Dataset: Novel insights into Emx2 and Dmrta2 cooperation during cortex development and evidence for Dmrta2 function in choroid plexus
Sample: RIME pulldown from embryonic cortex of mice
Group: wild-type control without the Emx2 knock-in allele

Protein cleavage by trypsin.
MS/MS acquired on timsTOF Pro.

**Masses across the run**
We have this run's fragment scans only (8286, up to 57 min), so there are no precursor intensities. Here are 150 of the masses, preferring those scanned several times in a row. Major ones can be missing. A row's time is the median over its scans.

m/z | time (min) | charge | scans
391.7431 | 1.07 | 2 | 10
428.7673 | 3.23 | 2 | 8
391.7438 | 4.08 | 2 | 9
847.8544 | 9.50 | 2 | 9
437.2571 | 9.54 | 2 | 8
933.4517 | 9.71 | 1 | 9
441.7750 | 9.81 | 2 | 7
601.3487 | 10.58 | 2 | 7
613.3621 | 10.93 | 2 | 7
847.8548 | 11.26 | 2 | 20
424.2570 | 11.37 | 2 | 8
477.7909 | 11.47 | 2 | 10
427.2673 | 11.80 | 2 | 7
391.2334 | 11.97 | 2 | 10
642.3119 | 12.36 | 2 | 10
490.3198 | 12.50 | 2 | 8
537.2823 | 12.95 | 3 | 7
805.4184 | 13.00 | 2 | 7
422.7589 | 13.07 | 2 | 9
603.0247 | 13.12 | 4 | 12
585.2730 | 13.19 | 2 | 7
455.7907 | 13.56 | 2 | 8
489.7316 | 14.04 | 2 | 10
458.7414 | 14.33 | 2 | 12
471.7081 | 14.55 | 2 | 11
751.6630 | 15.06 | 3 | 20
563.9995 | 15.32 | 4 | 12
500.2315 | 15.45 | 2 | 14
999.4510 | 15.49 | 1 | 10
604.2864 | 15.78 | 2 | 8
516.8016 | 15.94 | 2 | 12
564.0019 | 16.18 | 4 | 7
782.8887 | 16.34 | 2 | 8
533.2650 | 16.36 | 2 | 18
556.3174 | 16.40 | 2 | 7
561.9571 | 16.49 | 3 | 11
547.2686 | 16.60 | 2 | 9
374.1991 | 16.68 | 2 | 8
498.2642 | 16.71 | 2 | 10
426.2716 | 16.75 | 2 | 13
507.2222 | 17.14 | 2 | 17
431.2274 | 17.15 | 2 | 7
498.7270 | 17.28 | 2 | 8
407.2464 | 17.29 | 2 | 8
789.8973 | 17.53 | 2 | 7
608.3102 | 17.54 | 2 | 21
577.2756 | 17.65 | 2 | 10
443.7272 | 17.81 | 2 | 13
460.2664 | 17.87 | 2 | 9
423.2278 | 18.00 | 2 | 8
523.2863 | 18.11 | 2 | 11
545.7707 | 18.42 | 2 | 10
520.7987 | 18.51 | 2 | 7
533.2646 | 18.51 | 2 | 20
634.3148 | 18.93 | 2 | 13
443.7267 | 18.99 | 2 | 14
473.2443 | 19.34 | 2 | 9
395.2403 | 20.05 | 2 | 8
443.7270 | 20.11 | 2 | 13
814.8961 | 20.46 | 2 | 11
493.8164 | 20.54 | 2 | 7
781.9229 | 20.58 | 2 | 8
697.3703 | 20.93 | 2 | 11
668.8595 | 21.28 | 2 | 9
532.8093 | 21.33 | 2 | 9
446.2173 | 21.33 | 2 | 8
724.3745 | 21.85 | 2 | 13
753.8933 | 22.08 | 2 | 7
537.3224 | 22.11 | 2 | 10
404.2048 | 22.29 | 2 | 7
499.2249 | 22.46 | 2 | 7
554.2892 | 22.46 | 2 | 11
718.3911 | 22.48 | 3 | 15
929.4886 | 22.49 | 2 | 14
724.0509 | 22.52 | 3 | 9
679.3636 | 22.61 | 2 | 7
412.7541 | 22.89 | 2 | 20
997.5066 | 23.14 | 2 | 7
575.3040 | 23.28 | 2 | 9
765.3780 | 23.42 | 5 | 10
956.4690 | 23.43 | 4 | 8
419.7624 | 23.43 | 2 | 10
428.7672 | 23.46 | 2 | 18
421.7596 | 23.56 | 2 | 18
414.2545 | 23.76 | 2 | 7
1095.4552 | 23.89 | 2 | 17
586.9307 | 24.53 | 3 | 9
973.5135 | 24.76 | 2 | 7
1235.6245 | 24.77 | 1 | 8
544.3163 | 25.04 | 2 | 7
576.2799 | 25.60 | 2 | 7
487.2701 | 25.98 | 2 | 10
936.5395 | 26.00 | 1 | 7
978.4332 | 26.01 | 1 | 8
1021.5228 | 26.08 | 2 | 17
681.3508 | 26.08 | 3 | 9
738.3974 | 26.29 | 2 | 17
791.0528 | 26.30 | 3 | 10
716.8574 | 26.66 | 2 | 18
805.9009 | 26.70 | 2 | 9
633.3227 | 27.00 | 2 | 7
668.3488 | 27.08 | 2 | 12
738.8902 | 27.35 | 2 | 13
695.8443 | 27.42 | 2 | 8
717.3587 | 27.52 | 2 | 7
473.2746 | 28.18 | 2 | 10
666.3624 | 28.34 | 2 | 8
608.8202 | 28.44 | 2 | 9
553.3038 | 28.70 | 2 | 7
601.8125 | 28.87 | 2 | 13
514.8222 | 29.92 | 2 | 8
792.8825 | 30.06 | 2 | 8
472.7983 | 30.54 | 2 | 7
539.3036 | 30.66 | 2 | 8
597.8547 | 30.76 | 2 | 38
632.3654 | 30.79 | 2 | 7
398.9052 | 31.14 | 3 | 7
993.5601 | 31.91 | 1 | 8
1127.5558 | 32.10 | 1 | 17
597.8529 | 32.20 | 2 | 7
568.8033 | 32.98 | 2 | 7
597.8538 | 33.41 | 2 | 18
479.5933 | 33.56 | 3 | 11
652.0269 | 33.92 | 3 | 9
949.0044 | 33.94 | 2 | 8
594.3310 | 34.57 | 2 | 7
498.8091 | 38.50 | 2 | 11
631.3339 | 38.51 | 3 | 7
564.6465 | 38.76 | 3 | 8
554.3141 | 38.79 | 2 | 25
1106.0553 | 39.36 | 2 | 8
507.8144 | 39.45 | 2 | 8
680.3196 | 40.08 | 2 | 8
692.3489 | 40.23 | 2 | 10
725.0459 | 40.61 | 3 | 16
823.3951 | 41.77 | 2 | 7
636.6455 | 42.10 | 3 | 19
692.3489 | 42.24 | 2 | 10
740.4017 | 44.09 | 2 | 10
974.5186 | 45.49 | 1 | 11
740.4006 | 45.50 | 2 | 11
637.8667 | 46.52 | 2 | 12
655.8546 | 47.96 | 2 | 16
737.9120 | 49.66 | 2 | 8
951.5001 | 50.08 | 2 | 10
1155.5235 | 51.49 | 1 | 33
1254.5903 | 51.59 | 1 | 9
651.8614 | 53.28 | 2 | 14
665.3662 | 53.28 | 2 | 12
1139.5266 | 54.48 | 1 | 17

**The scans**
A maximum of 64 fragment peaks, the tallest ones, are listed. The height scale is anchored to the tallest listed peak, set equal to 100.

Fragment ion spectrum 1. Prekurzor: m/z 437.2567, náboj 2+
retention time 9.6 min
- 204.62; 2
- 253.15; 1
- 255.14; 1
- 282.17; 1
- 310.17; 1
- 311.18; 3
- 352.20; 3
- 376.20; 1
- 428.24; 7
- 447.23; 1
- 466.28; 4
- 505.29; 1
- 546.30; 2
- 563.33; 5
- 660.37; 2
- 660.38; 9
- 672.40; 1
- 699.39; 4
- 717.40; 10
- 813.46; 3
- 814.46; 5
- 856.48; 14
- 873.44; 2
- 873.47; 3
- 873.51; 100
Assigned peaks: y4 466.28; y5 563.33; y5^2 282.17; y6 660.38; y7 717.40; b3 311.18; b4^2 204.62; b5 505.29; b5^2 253.15; b7 699.39; y3-NH3 352.20; y5-NH3 546.30; prec 873.51
Candidate sequences: {"RGPPPPPR": "99%"}
Source protein: RNA binding motif protein, X-linked-like-1 (Rbmxl1, Q91VM5) (or a close relative)

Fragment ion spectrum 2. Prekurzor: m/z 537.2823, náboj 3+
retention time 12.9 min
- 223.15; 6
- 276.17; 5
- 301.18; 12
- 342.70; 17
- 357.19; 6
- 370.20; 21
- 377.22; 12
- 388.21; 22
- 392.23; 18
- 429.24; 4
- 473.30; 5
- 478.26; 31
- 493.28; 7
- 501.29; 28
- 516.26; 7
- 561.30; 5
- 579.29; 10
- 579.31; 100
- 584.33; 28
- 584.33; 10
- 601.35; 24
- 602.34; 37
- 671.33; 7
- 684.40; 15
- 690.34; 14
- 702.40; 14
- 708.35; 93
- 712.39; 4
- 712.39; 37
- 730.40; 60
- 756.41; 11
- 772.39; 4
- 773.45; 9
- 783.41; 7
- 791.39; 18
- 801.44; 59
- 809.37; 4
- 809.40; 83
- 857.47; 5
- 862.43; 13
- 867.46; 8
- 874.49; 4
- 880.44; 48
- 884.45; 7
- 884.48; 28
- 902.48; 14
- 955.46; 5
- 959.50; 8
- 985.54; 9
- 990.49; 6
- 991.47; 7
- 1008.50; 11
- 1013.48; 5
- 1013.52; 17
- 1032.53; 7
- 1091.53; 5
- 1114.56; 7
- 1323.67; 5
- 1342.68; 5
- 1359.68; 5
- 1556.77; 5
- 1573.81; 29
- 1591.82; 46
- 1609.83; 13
Assigned peaks: y2 276.17; y3 377.22; y4 478.26; y5 579.31; y6 708.35; y7 809.40; y8 880.44; y9 1008.50; y12 1359.68; b3 388.21; b4 501.29; b5 602.34; b6 730.40; b7 801.44; b8 902.48; b9^2 516.26; y5-H2O 561.30; y6-H2O 690.34; y7-H2O 791.39; y8-H2O 862.43; y9-H2O 990.49; y9-NH3 991.47; y10-H2O 1091.53; b3-H2O 370.20; b5-H2O 584.33; b6-H2O 712.39; b8-H2O 884.48; b9-H2O 1013.52; b10-H2O 1114.56; a2 223.15; a4 473.30; a7 773.45; a8 874.49; prec 1609.83
Candidate sequences: {"HIHITQATETTTTR": "99%"}
Source protein: Clathrin interactor 1 (Clint1, Q99KN9)

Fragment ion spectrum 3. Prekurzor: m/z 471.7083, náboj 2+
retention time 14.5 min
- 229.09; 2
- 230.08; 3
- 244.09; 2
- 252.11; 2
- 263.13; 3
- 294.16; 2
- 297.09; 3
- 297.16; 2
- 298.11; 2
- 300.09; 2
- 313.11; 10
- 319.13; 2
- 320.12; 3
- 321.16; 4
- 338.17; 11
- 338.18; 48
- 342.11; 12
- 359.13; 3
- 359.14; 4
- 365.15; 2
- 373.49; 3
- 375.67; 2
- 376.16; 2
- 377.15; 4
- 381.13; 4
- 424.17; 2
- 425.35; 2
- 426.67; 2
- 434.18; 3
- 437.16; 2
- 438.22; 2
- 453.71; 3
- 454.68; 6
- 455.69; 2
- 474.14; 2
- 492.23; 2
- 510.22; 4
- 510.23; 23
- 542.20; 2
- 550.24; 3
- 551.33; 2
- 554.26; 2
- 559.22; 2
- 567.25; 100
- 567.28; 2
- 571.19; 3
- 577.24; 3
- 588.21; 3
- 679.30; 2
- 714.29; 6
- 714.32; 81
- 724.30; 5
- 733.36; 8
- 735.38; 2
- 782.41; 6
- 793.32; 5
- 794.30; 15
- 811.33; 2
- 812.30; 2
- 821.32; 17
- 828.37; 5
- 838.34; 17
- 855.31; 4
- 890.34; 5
Assigned peaks: y2 338.18; y4 510.23; y5 567.25; y6 714.32; y7 828.37; b2 229.09; b3 376.16; y2-NH3 321.16; y4-H2O 492.23; y7-NH3 811.33; b3-NH3 359.14; b6-NH3 588.21; internal FGGD 377.15
Candidate sequences: {"NNFGGDYR": "99%"}
Source protein: ATP-dependent RNA helicase A (Dhx9, O70133)

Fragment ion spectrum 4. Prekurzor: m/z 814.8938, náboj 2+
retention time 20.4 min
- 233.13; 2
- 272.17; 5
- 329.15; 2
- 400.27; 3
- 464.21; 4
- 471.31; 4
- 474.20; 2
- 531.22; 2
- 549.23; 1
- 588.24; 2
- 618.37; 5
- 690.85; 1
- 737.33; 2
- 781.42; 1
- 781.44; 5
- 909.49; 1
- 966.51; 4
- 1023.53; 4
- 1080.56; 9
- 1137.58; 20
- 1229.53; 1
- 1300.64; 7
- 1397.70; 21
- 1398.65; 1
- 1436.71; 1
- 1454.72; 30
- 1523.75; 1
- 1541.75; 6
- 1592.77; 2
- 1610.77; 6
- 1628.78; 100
Assigned peaks: y2 272.17; y3 400.27; y4 471.31; y5 618.37; y6 781.44; y7 909.49; y8 966.51; y9 1023.53; y10 1080.56; y11 1137.58; y12 1300.64; y13 1397.70; y14 1454.72; y15 1541.75; b4 329.15; b6 549.23; b13 1229.53; y13-NH3^2 690.85; y15-H2O 1523.75; b5-H2O 474.20; b6-H2O 531.22; b7-H2O 588.24; prec 1628.78
Candidate sequences: {"SSGPYGGGGQYFAKPR": "99%"}
Source protein: Heterogeneous nuclear ribonucleoprotein A1 (Hnrnpa1, P49312)

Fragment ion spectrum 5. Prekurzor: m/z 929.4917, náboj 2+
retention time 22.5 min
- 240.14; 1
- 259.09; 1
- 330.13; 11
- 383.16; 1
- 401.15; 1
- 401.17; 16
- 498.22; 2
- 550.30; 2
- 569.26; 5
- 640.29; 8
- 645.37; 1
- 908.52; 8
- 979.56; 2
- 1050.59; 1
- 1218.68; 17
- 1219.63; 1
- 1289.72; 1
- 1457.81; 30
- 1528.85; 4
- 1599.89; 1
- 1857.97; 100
Assigned peaks: y9 908.52; y10 979.56; y11 1050.59; y13 1218.68; y14 1289.72; y14^2 645.37; y16 1457.81; y17 1528.85; y18 1599.89; b2 259.09; b3 330.13; b4 401.17; b5 498.22; b6 569.26; b7 640.29; b4-H2O 383.16; prec 1857.97; internal AAP 240.14
Candidate sequences: {"[Acetyl]-SEAAPAAPAAAPPAEKAPAK": "90%"}
Source protein: Histone H1.2 (H1-2, P15864)

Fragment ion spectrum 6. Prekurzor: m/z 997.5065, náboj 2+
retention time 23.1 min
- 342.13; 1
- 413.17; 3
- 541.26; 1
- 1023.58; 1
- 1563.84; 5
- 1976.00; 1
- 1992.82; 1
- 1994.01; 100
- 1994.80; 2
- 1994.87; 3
Assigned peaks: y10 1023.58; y16 1563.84; b3-H2O 342.13; b4-H2O 413.17; prec 1994.01
Candidate sequences: {"[Acetyl]-SETAPAETAAPAPVEKSPAK": "60%"}
Source protein: Histone H1.5 (H1-5, P43276), if the peptide is right

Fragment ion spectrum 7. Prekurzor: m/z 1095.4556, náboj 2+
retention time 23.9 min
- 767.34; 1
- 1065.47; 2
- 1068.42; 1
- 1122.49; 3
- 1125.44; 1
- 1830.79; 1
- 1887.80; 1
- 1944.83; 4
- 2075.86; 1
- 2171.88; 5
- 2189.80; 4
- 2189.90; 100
Assigned peaks: y9 767.34; y13 1065.47; y14 1122.49; y21 1830.79; y22 1887.80; y23 1944.83; y24 2075.86; b11 1068.42; b12 1125.44; prec 2189.90
Candidate sequences: {"NMGGPYGGGNYGPGGSGGSGGYGGR": "90%"}
Source protein: Heterogeneous nuclear ribonucleoproteins A2/B1 (Hnrnpa2b1, O88569)

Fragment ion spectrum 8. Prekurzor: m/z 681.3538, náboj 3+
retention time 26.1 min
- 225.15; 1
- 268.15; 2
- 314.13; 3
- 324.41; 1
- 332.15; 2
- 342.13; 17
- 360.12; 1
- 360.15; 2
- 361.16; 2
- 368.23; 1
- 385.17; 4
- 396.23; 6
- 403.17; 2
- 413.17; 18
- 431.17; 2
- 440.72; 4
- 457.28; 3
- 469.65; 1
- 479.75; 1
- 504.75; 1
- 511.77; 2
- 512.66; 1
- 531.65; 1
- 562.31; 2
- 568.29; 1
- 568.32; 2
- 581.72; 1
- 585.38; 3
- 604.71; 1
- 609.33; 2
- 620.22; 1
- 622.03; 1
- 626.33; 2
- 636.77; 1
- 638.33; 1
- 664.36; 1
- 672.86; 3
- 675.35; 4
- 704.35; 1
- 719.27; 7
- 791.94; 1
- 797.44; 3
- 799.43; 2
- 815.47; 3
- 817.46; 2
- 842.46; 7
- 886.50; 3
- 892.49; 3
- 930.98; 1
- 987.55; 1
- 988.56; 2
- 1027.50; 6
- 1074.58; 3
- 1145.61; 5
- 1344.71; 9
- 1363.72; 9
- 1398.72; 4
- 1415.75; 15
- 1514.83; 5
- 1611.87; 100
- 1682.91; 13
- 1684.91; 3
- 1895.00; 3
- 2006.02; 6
Assigned peaks: y5 457.28; y6 585.38; y8 815.47; y9 886.50; y10 987.55; y11 1074.58; y12 1145.61; y14 1344.71; y14^2 672.86; y15 1415.75; y16 1514.83; y17 1611.87; y18 1682.91; y19^2 892.49; b4 431.17; y8-H2O 797.44; y15-NH3 1398.72; y20-H2O 1895.00; b3-H2O 342.13; b4-H2O 413.17; prec-H2O^3 675.35; internal KPAA 368.23; internal PVAQ 396.23; y10 isotope 988.56
Candidate sequences: {"[Acetyl]-SETAPVAQAASTATEKPAAAK": "99%"}
Source protein: Histone H1.1 (H1-1, P43275)

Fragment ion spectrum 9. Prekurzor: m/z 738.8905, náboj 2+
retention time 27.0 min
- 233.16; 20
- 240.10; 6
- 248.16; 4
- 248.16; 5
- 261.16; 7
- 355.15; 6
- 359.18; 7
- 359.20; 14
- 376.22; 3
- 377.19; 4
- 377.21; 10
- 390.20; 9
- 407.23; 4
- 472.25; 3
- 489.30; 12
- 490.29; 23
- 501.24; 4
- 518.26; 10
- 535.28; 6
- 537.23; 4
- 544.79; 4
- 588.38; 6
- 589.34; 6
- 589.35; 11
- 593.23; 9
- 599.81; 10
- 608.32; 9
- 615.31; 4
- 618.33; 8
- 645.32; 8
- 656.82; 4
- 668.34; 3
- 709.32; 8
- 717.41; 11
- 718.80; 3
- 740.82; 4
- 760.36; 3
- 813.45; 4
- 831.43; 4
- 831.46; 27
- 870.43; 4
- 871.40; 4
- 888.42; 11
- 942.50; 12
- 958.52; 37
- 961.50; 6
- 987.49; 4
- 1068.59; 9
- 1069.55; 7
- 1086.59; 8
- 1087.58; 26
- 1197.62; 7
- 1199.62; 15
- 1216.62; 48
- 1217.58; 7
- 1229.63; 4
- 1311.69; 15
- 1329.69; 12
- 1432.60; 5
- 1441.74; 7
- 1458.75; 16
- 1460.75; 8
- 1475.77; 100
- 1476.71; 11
Assigned peaks: y2 248.16; y3 377.21; y4 490.29; y5 589.35; y6 717.41; y7 831.46; y9 1087.58; y10 1216.62; y11 1329.69; b2 261.16; b3 390.20; b4 518.26; b6 760.36; b7 888.42; b8 987.49; b10 1229.63; y3-H2O 359.20; y7-H2O 813.45; y7-H2O^2 407.23; y8-NH3 942.50; y9-H2O 1069.55; y9-H2O^2 535.28; y10-H2O^2 599.81; y11-H2O 1311.69; b4-NH3 501.24; b7-H2O 870.43; b7-NH3 871.40; a2 233.16
Candidate sequences: {"FLEQQNQVLETK": "99%"}
Source protein: Keratin, type II cytoskeletal 72 (Krt72, Q6IME9) (or a close relative), a common contaminant

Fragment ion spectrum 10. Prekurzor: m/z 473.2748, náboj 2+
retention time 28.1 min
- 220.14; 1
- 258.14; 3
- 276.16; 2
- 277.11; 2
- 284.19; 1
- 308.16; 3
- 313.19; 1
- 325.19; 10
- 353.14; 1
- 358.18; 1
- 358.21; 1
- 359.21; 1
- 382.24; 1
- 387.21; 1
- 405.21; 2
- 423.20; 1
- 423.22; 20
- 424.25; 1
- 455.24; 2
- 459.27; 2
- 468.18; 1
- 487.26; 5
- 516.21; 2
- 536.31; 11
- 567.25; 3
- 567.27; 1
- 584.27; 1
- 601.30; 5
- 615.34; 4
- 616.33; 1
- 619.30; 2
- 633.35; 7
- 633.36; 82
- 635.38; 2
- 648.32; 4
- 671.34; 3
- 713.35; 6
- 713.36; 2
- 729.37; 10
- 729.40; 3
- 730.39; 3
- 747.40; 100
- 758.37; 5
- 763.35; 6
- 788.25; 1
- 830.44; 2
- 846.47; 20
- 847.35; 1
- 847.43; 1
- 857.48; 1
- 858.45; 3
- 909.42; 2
Assigned peaks: y3 423.22; y4 536.31; y5 633.36; y6 747.40; y7 846.47; b3 313.19; y2-H2O 258.14; y3-H2O 405.21; y5-H2O 615.34; y5-NH3 616.33; y6-H2O 729.40; internal NPL 325.19; internal PLF 358.21; internal VNPL 424.25; internal PLFE 487.26
Candidate sequences: {"VVNPLFEK": "99%"}
Source protein: Large ribosomal subunit protein eL8 (Rpl7a, P12970)

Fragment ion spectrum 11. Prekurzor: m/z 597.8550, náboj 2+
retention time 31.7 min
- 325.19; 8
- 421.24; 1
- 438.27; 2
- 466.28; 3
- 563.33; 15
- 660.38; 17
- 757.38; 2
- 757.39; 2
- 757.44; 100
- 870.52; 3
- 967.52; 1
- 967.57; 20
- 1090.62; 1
Assigned peaks: y4 466.28; y5 563.33; y6 660.38; y7 757.44; y8 870.52; y9 967.57; b3 325.19; b4 438.27; b4-NH3 421.24
Candidate sequences: {"NLPLPPPPPPR": "99%"}
Source protein: Heterogeneous nuclear ribonucleoprotein K (Hnrnpk, P61979)

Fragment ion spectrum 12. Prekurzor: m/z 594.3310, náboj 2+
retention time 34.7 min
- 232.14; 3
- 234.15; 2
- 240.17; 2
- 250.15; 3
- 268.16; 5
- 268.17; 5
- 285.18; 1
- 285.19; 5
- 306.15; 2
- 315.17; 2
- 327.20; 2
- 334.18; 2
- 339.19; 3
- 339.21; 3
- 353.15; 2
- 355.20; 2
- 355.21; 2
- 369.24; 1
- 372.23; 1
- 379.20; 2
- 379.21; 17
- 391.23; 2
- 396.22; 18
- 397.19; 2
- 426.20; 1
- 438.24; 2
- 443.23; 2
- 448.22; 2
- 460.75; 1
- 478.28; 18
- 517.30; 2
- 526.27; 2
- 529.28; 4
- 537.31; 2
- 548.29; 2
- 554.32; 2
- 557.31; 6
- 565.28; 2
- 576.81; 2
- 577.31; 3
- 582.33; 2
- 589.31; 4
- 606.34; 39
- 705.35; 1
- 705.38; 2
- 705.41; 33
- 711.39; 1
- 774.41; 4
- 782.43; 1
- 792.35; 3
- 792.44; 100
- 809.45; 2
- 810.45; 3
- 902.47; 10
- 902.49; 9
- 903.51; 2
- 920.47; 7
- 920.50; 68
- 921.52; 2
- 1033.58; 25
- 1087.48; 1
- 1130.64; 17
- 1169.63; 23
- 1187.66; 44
Assigned peaks: y2 232.14; y3 379.21; y4 478.28; y5 606.34; y6 705.41; y7 792.44; y8 920.50; y8^2 460.75; y9 1033.58; y9^2 517.30; y10 1130.64; b3 268.17; b4 396.22; b6 582.33; b8 809.45; y5-NH3 589.31; y7-H2O 774.41; y8-H2O 902.49; y10-NH3^2 557.31; b3-H2O 250.15; b4-NH3 379.20; a3 240.17; prec 1187.66; internal QSV 315.17; internal VQV 327.20; internal PLQ 339.21
Candidate sequences: {"GPLQSVQVFGR": "99%"}
Source protein: Small ribosomal subunit protein uS9 (Rps16, P14131)

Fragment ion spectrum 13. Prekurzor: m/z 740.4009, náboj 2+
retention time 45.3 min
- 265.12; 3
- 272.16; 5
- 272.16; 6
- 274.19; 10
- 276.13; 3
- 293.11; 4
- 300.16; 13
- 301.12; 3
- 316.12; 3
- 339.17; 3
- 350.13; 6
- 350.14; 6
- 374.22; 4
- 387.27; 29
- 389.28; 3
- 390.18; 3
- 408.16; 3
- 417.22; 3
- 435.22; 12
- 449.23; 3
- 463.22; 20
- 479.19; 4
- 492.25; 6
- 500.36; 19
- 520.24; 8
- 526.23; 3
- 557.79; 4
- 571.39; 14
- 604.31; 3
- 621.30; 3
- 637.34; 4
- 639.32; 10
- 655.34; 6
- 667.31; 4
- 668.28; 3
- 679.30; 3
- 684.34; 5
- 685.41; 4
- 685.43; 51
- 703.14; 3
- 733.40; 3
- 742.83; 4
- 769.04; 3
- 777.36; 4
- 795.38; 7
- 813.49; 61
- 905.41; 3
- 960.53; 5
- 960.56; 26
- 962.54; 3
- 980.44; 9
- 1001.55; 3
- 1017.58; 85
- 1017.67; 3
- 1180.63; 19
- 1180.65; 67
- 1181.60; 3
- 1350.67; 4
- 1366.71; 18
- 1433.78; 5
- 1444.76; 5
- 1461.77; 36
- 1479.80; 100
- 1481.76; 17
Assigned peaks: y2 274.19; y3 387.27; y4 500.36; y5 571.39; y6 685.43; y7 813.49; y8 960.56; y9 1017.58; y10 1180.65; y11^2 655.34; y12 1366.71; b3 300.16; b4 463.22; b5 520.24; b6 667.31; b7 795.38; b9 980.44; b7-H2O 777.36; a3 272.16; a4 435.22; a5 492.25; a6 639.32; prec 1479.80; internal EY-CO 265.12; internal EY 293.11; internal FQN 390.18
Candidate sequences: {"LGEYGFQNALIVR": "95%"}
Source protein: Albumin (ALB, P02769, Bos taurus), a common contaminant

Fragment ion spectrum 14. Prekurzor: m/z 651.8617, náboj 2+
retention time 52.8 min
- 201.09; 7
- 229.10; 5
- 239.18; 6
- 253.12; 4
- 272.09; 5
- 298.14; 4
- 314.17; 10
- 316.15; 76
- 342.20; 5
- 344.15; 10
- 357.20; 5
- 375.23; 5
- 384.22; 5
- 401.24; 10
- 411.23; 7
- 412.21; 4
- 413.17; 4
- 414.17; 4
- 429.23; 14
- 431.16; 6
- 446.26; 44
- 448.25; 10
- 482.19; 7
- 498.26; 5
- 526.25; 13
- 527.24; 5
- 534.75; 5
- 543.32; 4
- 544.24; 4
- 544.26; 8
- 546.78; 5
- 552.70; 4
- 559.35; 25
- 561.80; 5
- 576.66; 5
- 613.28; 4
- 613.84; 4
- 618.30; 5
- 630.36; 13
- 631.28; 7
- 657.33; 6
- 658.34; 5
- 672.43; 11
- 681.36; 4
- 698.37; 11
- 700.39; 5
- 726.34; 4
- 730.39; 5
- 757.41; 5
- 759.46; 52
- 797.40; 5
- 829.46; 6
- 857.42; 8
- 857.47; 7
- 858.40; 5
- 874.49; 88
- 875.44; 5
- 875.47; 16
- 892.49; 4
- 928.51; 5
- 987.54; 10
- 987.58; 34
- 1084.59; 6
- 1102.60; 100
Assigned peaks: y3 375.23; y4 446.26; y5 559.35; y6 672.43; y7 759.46; y8 874.49; y9 987.58; y10 1102.60; b3 316.15; b4 429.23; b5 544.26; b6 631.28; b8 857.47; b9 928.51; y10-H2O 1084.59; b3-H2O 298.14; b4-H2O 411.23; b5-H2O 526.25; b6-H2O 613.28; a4 401.24; internal AE 201.09; internal IAE 314.17; internal LDL 342.20; internal DLD 344.15
Candidate sequences: {"SLDLDSIIAEVK": "99%"}
Source protein: Keratin, type II cytoskeletal 5 (Krt5, Q922U2) (or a close relative), a common contaminant

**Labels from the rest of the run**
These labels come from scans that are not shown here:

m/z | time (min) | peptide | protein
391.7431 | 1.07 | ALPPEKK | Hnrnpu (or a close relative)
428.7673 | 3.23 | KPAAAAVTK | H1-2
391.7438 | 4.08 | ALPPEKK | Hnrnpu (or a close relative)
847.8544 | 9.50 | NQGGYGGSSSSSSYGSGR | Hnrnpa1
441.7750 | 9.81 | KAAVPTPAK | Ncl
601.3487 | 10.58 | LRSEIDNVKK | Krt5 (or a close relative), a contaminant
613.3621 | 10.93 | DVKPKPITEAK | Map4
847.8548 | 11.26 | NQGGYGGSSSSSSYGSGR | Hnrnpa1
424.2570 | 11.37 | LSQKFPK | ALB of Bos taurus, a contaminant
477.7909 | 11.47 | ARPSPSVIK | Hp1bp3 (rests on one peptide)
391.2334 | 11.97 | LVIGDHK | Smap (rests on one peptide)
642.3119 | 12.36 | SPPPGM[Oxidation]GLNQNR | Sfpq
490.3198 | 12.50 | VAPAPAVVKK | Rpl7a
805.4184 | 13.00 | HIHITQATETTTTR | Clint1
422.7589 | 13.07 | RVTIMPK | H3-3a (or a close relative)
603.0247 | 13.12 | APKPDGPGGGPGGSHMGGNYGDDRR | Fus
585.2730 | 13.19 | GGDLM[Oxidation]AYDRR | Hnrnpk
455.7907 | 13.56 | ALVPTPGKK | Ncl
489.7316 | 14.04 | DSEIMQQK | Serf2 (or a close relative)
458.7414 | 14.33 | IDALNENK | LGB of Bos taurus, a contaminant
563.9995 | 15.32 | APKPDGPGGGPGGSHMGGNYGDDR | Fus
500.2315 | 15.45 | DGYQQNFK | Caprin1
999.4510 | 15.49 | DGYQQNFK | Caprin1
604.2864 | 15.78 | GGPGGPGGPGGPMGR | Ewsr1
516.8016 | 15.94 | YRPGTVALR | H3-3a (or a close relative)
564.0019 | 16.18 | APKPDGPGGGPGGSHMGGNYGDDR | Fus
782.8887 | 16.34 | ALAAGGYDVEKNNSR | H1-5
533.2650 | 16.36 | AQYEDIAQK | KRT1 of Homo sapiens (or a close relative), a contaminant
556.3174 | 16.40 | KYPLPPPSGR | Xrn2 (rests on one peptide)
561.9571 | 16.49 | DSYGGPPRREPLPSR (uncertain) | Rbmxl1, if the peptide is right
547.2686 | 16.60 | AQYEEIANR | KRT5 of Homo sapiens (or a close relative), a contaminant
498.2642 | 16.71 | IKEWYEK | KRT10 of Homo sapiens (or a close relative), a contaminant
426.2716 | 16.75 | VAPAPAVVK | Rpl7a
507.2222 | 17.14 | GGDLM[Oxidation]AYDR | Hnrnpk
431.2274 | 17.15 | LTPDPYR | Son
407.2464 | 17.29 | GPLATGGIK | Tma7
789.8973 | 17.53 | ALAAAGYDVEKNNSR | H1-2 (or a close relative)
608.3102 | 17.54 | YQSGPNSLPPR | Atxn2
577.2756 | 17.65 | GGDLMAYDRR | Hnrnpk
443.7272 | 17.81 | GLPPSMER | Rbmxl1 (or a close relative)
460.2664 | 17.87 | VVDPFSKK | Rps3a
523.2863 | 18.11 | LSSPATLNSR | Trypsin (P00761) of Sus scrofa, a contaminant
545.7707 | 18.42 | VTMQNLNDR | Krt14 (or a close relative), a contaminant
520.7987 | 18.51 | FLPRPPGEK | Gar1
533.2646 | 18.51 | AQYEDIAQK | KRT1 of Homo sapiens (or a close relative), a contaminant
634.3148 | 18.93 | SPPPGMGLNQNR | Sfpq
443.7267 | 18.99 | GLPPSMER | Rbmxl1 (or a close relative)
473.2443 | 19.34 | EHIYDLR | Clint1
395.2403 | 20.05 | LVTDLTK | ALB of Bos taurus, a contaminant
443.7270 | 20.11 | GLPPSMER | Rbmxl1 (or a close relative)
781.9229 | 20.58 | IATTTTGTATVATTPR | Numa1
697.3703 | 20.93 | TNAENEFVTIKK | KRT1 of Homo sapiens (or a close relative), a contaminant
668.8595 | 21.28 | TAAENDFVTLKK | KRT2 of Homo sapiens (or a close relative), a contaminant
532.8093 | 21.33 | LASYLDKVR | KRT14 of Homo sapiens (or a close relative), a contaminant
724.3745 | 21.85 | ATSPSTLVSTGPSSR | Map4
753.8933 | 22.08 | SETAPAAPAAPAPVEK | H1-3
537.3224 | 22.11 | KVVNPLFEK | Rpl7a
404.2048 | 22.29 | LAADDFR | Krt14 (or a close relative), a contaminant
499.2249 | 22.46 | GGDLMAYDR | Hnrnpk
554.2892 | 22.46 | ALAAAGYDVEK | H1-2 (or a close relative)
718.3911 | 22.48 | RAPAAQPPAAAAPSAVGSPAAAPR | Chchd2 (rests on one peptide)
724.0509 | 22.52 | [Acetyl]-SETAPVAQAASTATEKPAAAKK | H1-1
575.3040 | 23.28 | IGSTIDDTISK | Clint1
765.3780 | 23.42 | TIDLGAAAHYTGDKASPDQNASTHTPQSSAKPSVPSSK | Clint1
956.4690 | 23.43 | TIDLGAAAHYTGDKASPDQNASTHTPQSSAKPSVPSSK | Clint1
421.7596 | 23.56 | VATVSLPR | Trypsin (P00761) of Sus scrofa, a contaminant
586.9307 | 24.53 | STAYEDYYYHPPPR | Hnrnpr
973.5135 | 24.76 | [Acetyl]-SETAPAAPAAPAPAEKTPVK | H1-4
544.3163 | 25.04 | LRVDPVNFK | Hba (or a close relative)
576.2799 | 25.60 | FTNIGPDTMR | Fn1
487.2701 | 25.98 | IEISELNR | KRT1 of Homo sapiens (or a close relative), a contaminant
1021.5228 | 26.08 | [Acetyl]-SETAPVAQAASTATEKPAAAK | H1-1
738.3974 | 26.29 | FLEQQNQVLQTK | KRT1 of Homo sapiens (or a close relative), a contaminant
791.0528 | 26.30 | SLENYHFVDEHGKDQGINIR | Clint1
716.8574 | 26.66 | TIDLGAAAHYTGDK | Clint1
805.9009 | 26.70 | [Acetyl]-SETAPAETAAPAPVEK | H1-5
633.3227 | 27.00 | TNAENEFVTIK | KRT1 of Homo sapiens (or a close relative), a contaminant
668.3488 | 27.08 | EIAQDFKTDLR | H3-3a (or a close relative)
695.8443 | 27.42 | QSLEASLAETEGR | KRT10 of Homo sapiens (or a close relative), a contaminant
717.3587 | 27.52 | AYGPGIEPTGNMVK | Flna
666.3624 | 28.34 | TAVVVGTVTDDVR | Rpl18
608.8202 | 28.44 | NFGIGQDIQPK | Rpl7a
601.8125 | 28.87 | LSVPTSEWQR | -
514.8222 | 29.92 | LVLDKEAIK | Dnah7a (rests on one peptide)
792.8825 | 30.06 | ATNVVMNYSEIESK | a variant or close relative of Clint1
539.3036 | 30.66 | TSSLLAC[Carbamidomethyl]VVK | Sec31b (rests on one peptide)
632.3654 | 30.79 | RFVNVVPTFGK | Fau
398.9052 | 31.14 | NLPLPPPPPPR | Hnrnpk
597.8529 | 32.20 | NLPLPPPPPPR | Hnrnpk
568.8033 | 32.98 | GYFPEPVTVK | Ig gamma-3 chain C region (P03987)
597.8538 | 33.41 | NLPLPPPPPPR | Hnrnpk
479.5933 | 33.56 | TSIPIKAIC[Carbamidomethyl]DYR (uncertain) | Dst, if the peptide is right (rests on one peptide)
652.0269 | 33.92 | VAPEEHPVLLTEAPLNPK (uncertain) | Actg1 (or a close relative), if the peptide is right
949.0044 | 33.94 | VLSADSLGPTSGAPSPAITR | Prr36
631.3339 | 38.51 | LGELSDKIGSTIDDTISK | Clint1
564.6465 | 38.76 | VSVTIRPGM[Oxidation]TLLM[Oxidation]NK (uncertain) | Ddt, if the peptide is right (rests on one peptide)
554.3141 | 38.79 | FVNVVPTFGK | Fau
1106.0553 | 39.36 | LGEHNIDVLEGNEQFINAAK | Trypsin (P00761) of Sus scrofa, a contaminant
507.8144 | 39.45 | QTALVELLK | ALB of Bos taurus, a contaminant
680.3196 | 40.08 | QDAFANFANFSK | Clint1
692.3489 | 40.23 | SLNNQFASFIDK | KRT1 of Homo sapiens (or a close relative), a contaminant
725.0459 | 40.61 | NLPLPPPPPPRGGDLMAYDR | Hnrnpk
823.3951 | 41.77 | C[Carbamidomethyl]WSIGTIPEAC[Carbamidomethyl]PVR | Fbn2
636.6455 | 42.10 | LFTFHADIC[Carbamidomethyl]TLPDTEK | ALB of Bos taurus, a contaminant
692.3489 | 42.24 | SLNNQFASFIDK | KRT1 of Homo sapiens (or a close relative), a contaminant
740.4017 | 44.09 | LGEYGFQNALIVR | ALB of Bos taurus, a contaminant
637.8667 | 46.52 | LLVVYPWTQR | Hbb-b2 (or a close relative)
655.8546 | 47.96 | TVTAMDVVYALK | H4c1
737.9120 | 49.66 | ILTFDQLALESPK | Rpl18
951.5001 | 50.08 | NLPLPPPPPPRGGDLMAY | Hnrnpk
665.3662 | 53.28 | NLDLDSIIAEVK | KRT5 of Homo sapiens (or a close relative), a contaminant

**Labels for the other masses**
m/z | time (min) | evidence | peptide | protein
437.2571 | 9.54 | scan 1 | RGPPPPPR | Rbmxl1 (or a close relative)
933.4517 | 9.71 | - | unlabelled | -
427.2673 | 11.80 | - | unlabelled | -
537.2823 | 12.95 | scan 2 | HIHITQATETTTTR | Clint1
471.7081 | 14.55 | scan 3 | NNFGGDYR | Dhx9
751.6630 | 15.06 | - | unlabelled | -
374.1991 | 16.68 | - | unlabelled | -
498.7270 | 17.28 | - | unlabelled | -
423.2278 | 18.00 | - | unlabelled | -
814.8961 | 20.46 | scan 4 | SSGPYGGGGQYFAKPR | Hnrnpa1
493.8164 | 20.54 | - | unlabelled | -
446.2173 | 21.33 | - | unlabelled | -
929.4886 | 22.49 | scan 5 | [Acetyl]-SEAAPAAPAAAPPAEKAPAK | H1-2
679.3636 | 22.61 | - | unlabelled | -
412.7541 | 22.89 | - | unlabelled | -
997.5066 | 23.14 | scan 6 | [Acetyl]-SETAPAETAAPAPVEKSPAK (uncertain) | H1-5, if the peptide is right
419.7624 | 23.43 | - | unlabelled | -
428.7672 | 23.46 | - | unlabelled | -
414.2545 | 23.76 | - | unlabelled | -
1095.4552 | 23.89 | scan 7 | NMGGPYGGGNYGPGGSGGSGGYGGR | Hnrnpa2b1
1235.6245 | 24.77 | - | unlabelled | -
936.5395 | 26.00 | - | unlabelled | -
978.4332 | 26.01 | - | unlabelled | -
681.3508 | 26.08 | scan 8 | [Acetyl]-SETAPVAQAASTATEKPAAAK | H1-1
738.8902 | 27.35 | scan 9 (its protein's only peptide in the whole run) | FLEQQNQVLETK | Krt72 (or a close relative), a contaminant (rests on one peptide)
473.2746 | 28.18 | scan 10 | VVNPLFEK | Rpl7a
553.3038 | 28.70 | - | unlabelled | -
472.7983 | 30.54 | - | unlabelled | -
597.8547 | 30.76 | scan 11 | NLPLPPPPPPR | Hnrnpk
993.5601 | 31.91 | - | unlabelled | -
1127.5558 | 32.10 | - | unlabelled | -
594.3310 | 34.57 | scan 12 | GPLQSVQVFGR | Rps16
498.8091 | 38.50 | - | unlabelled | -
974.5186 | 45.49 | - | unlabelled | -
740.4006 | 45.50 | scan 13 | LGEYGFQNALIVR | ALB of Bos taurus, a contaminant
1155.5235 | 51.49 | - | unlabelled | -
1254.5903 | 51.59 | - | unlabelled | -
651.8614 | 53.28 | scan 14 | SLDLDSIIAEVK | Krt5 (or a close relative), a contaminant
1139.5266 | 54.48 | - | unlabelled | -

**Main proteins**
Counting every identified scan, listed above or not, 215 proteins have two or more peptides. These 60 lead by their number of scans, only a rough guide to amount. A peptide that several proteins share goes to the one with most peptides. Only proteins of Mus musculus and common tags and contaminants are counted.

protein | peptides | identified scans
Heterogeneous nuclear ribonucleoprotein K (Hnrnpk, P61979) | 12 | 672
Clathrin interactor 1 (Clint1, Q99KN9) | 31 | 209
Keratin, type II cytoskeletal 1 (KRT1, P04264, Homo sapiens), a common contaminant | 18 | 171
Basement membrane-specific heparan sulfate proteoglycan core protein (Hspg2, Q05793) | 52 | 164
Keratin, type I cytoskeletal 10 (KRT10, P13645, Homo sapiens), a common contaminant | 12 | 145
Microtubule-associated protein 4 (Map4, P27546) | 26 | 121
Albumin (ALB, P02769, Bos taurus), a common contaminant | 17 | 121
RNA binding motif protein, X-linked-like-1 (Rbmxl1, Q91VM5) | 20 | 104
Histone H1.2 (H1-2, P15864) | 15 | 101
Keratin, type II cytoskeletal 5 (Krt5, Q922U2), a common contaminant | 21 | 99
Fibronectin (Fn1, P11276) | 29 | 89
Histone H1.1 (H1-1, P43275) | 11 | 88
Laminin subunit alpha-1 (Lama1, P19137) | 30 | 82
RNA-binding protein FUS (Fus, P56959) | 7 | 81
Histone H4 (H4c1, P62806) | 10 | 78
Keratin, type II cytoskeletal 2 epidermal (KRT2, P35908, Homo sapiens), a common contaminant | 14 | 75
Heterogeneous nuclear ribonucleoprotein U (Hnrnpu, Q8VEK3) | 15 | 70
Immunoglobulin G-binding protein G (spg, P06654, Streptococcus sp.), a common contaminant | 12 | 68
Histone H1.5 (H1-5, P43276) | 11 | 66
Keratin, type I cytoskeletal 14 (Krt14, Q61781), a common contaminant | 15 | 65
Trypsin (P00761, Sus scrofa), a common contaminant | 7 | 59
Splicing factor, proline- and glutamine-rich (Sfpq, Q8VIJ6) | 11 | 57
Heterogeneous nuclear ribonucleoprotein A1 (Hnrnpa1, P49312) | 9 | 57
Laminin subunit beta-2 (Lamb2, Q61292) | 23 | 54
Fibrillin-2 (Fbn2, Q61555) | 21 | 54
Large ribosomal subunit protein eL8 (Rpl7a, P12970) | 9 | 53
Histone H3.3 (H3-3a, P84244) (or a close relative) | 8 | 53
H/ACA ribonucleoprotein complex subunit 1 (Gar1, Q9CY66) | 8 | 50
Proline rich 36 (Prr36, E9PV26) | 14 | 48
Laminin subunit alpha-5 (Lama5, Q61001) | 15 | 47
Clathrin heavy chain 1 (Cltc, Q68FD5) | 16 | 46
Large ribosomal subunit protein uL24 (Rpl26, P61255) | 12 | 45
Histone H2A type 1-B (H2ac4, C0HKE1) (or a close relative) | 6 | 45
Heterogeneous nuclear ribonucleoproteins A2/B1 (Hnrnpa2b1, O88569) | 8 | 44
Heat shock cognate 71 kDa protein (Hspa8, P63017) | 16 | 42
THO complex subunit 4 (Alyref, O08583) | 8 | 42
Laminin subunit gamma-1 (Lamc1, P02468) | 19 | 41
Desmoplakin (Dsp, E9Q557) | 15 | 40
Actin, cytoplasmic 2 (Actg1, P63260) (or a close relative) | 10 | 40
Apolipoprotein A-I (APOA1, P15497, Bos taurus), a common contaminant | 14 | 38
Junction plakoglobin (Jup, Q02257) | 10 | 38
Nidogen-2 (Nid2, O88322) | 12 | 37
Histone H1.0 (H1-0, P10922) | 10 | 37
Ubiquitin-like FUBI-ribosomal protein eS30 fusion protein (Fau, P62862) | 3 | 36
rRNA 2'-O-methyltransferase fibrillarin (Fbl, P35550) | 10 | 35
Histone H1.4 (H1-4, P43274) | 7 | 35
Nuclear pore membrane glycoprotein 210 (Nup210, Q9QY81) | 14 | 34
Large ribosomal subunit protein uL2 (Rpl8, P62918) | 13 | 34
Histone H2B type 1-C/E/G (H2bc4, Q6ZWY9) (or a close relative) | 9 | 34
Nidogen-1 (Nid1, P10493) | 11 | 33
RNA-binding protein EWS (Ewsr1, Q61545) | 7 | 33
Large ribosomal subunit protein uL23 (Rpl23a, P62751) | 10 | 30
Large ribosomal subunit protein eL20 (Rpl18a, P62717) | 8 | 30
Glyceraldehyde-3-phosphate dehydrogenase (Gapdh, P16858) | 9 | 29
Large ribosomal subunit protein eL15 (Rpl15, Q9CZM2) | 8 | 29
Large ribosomal subunit protein uL15 (Rpl27a, P14115) | 7 | 29
Large ribosomal subunit protein eL18 (Rpl18, P35980) | 6 | 28
Ataxin-2 (Atxn2, O70305) | 4 | 28
Tubulin alpha-1B chain (Tuba1b, P05213) (or a close relative) | 9 | 27
Vimentin (Vim, P20152) | 10 | 26

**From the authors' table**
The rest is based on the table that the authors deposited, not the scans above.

## Emx2 RIME pull-downs from mouse embryonic cortex: Emx2 knock-in versus wild-type

Emx2 is a homeobox transcription factor expressed in a caudomedial-high to rostrolateral-low gradient in progenitors of the developing mouse dorsal telencephalon, where it helps pattern the cortex. RIME (rapid immunoprecipitation mass spectrometry of endogenous proteins) crosslinks chromatin-bound complexes in the tissue and then immunoprecipitates a bait protein to identify its partners. Here embryonic cortex carrying an engineered Emx2 knock-in allele was compared with wild-type cortex processed the same way, so proteins that are specific to the Emx2 complex should be enriched on the knock-in side.

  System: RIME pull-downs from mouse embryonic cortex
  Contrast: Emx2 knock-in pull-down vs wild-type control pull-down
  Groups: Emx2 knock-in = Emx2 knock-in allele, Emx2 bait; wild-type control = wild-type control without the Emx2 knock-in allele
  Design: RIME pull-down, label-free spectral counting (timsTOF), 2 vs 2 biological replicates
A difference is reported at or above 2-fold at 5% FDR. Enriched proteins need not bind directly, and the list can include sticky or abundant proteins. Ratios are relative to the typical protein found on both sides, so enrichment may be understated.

Of 1161 proteins compared, 1 was enriched.

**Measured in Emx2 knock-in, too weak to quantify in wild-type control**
symbol	accession	name	replicates_detected
Emx2	Q04744	Homeobox protein EMX2	2/2

Emx2 itself, the bait, stands out: it was much higher in knock-in pull-downs than in wild-type controls, where it appeared at a low level in one replicate. Co-purifying partners did not pass the test here, so weaker or less stable interactors of Emx2 cannot be judged from this comparison.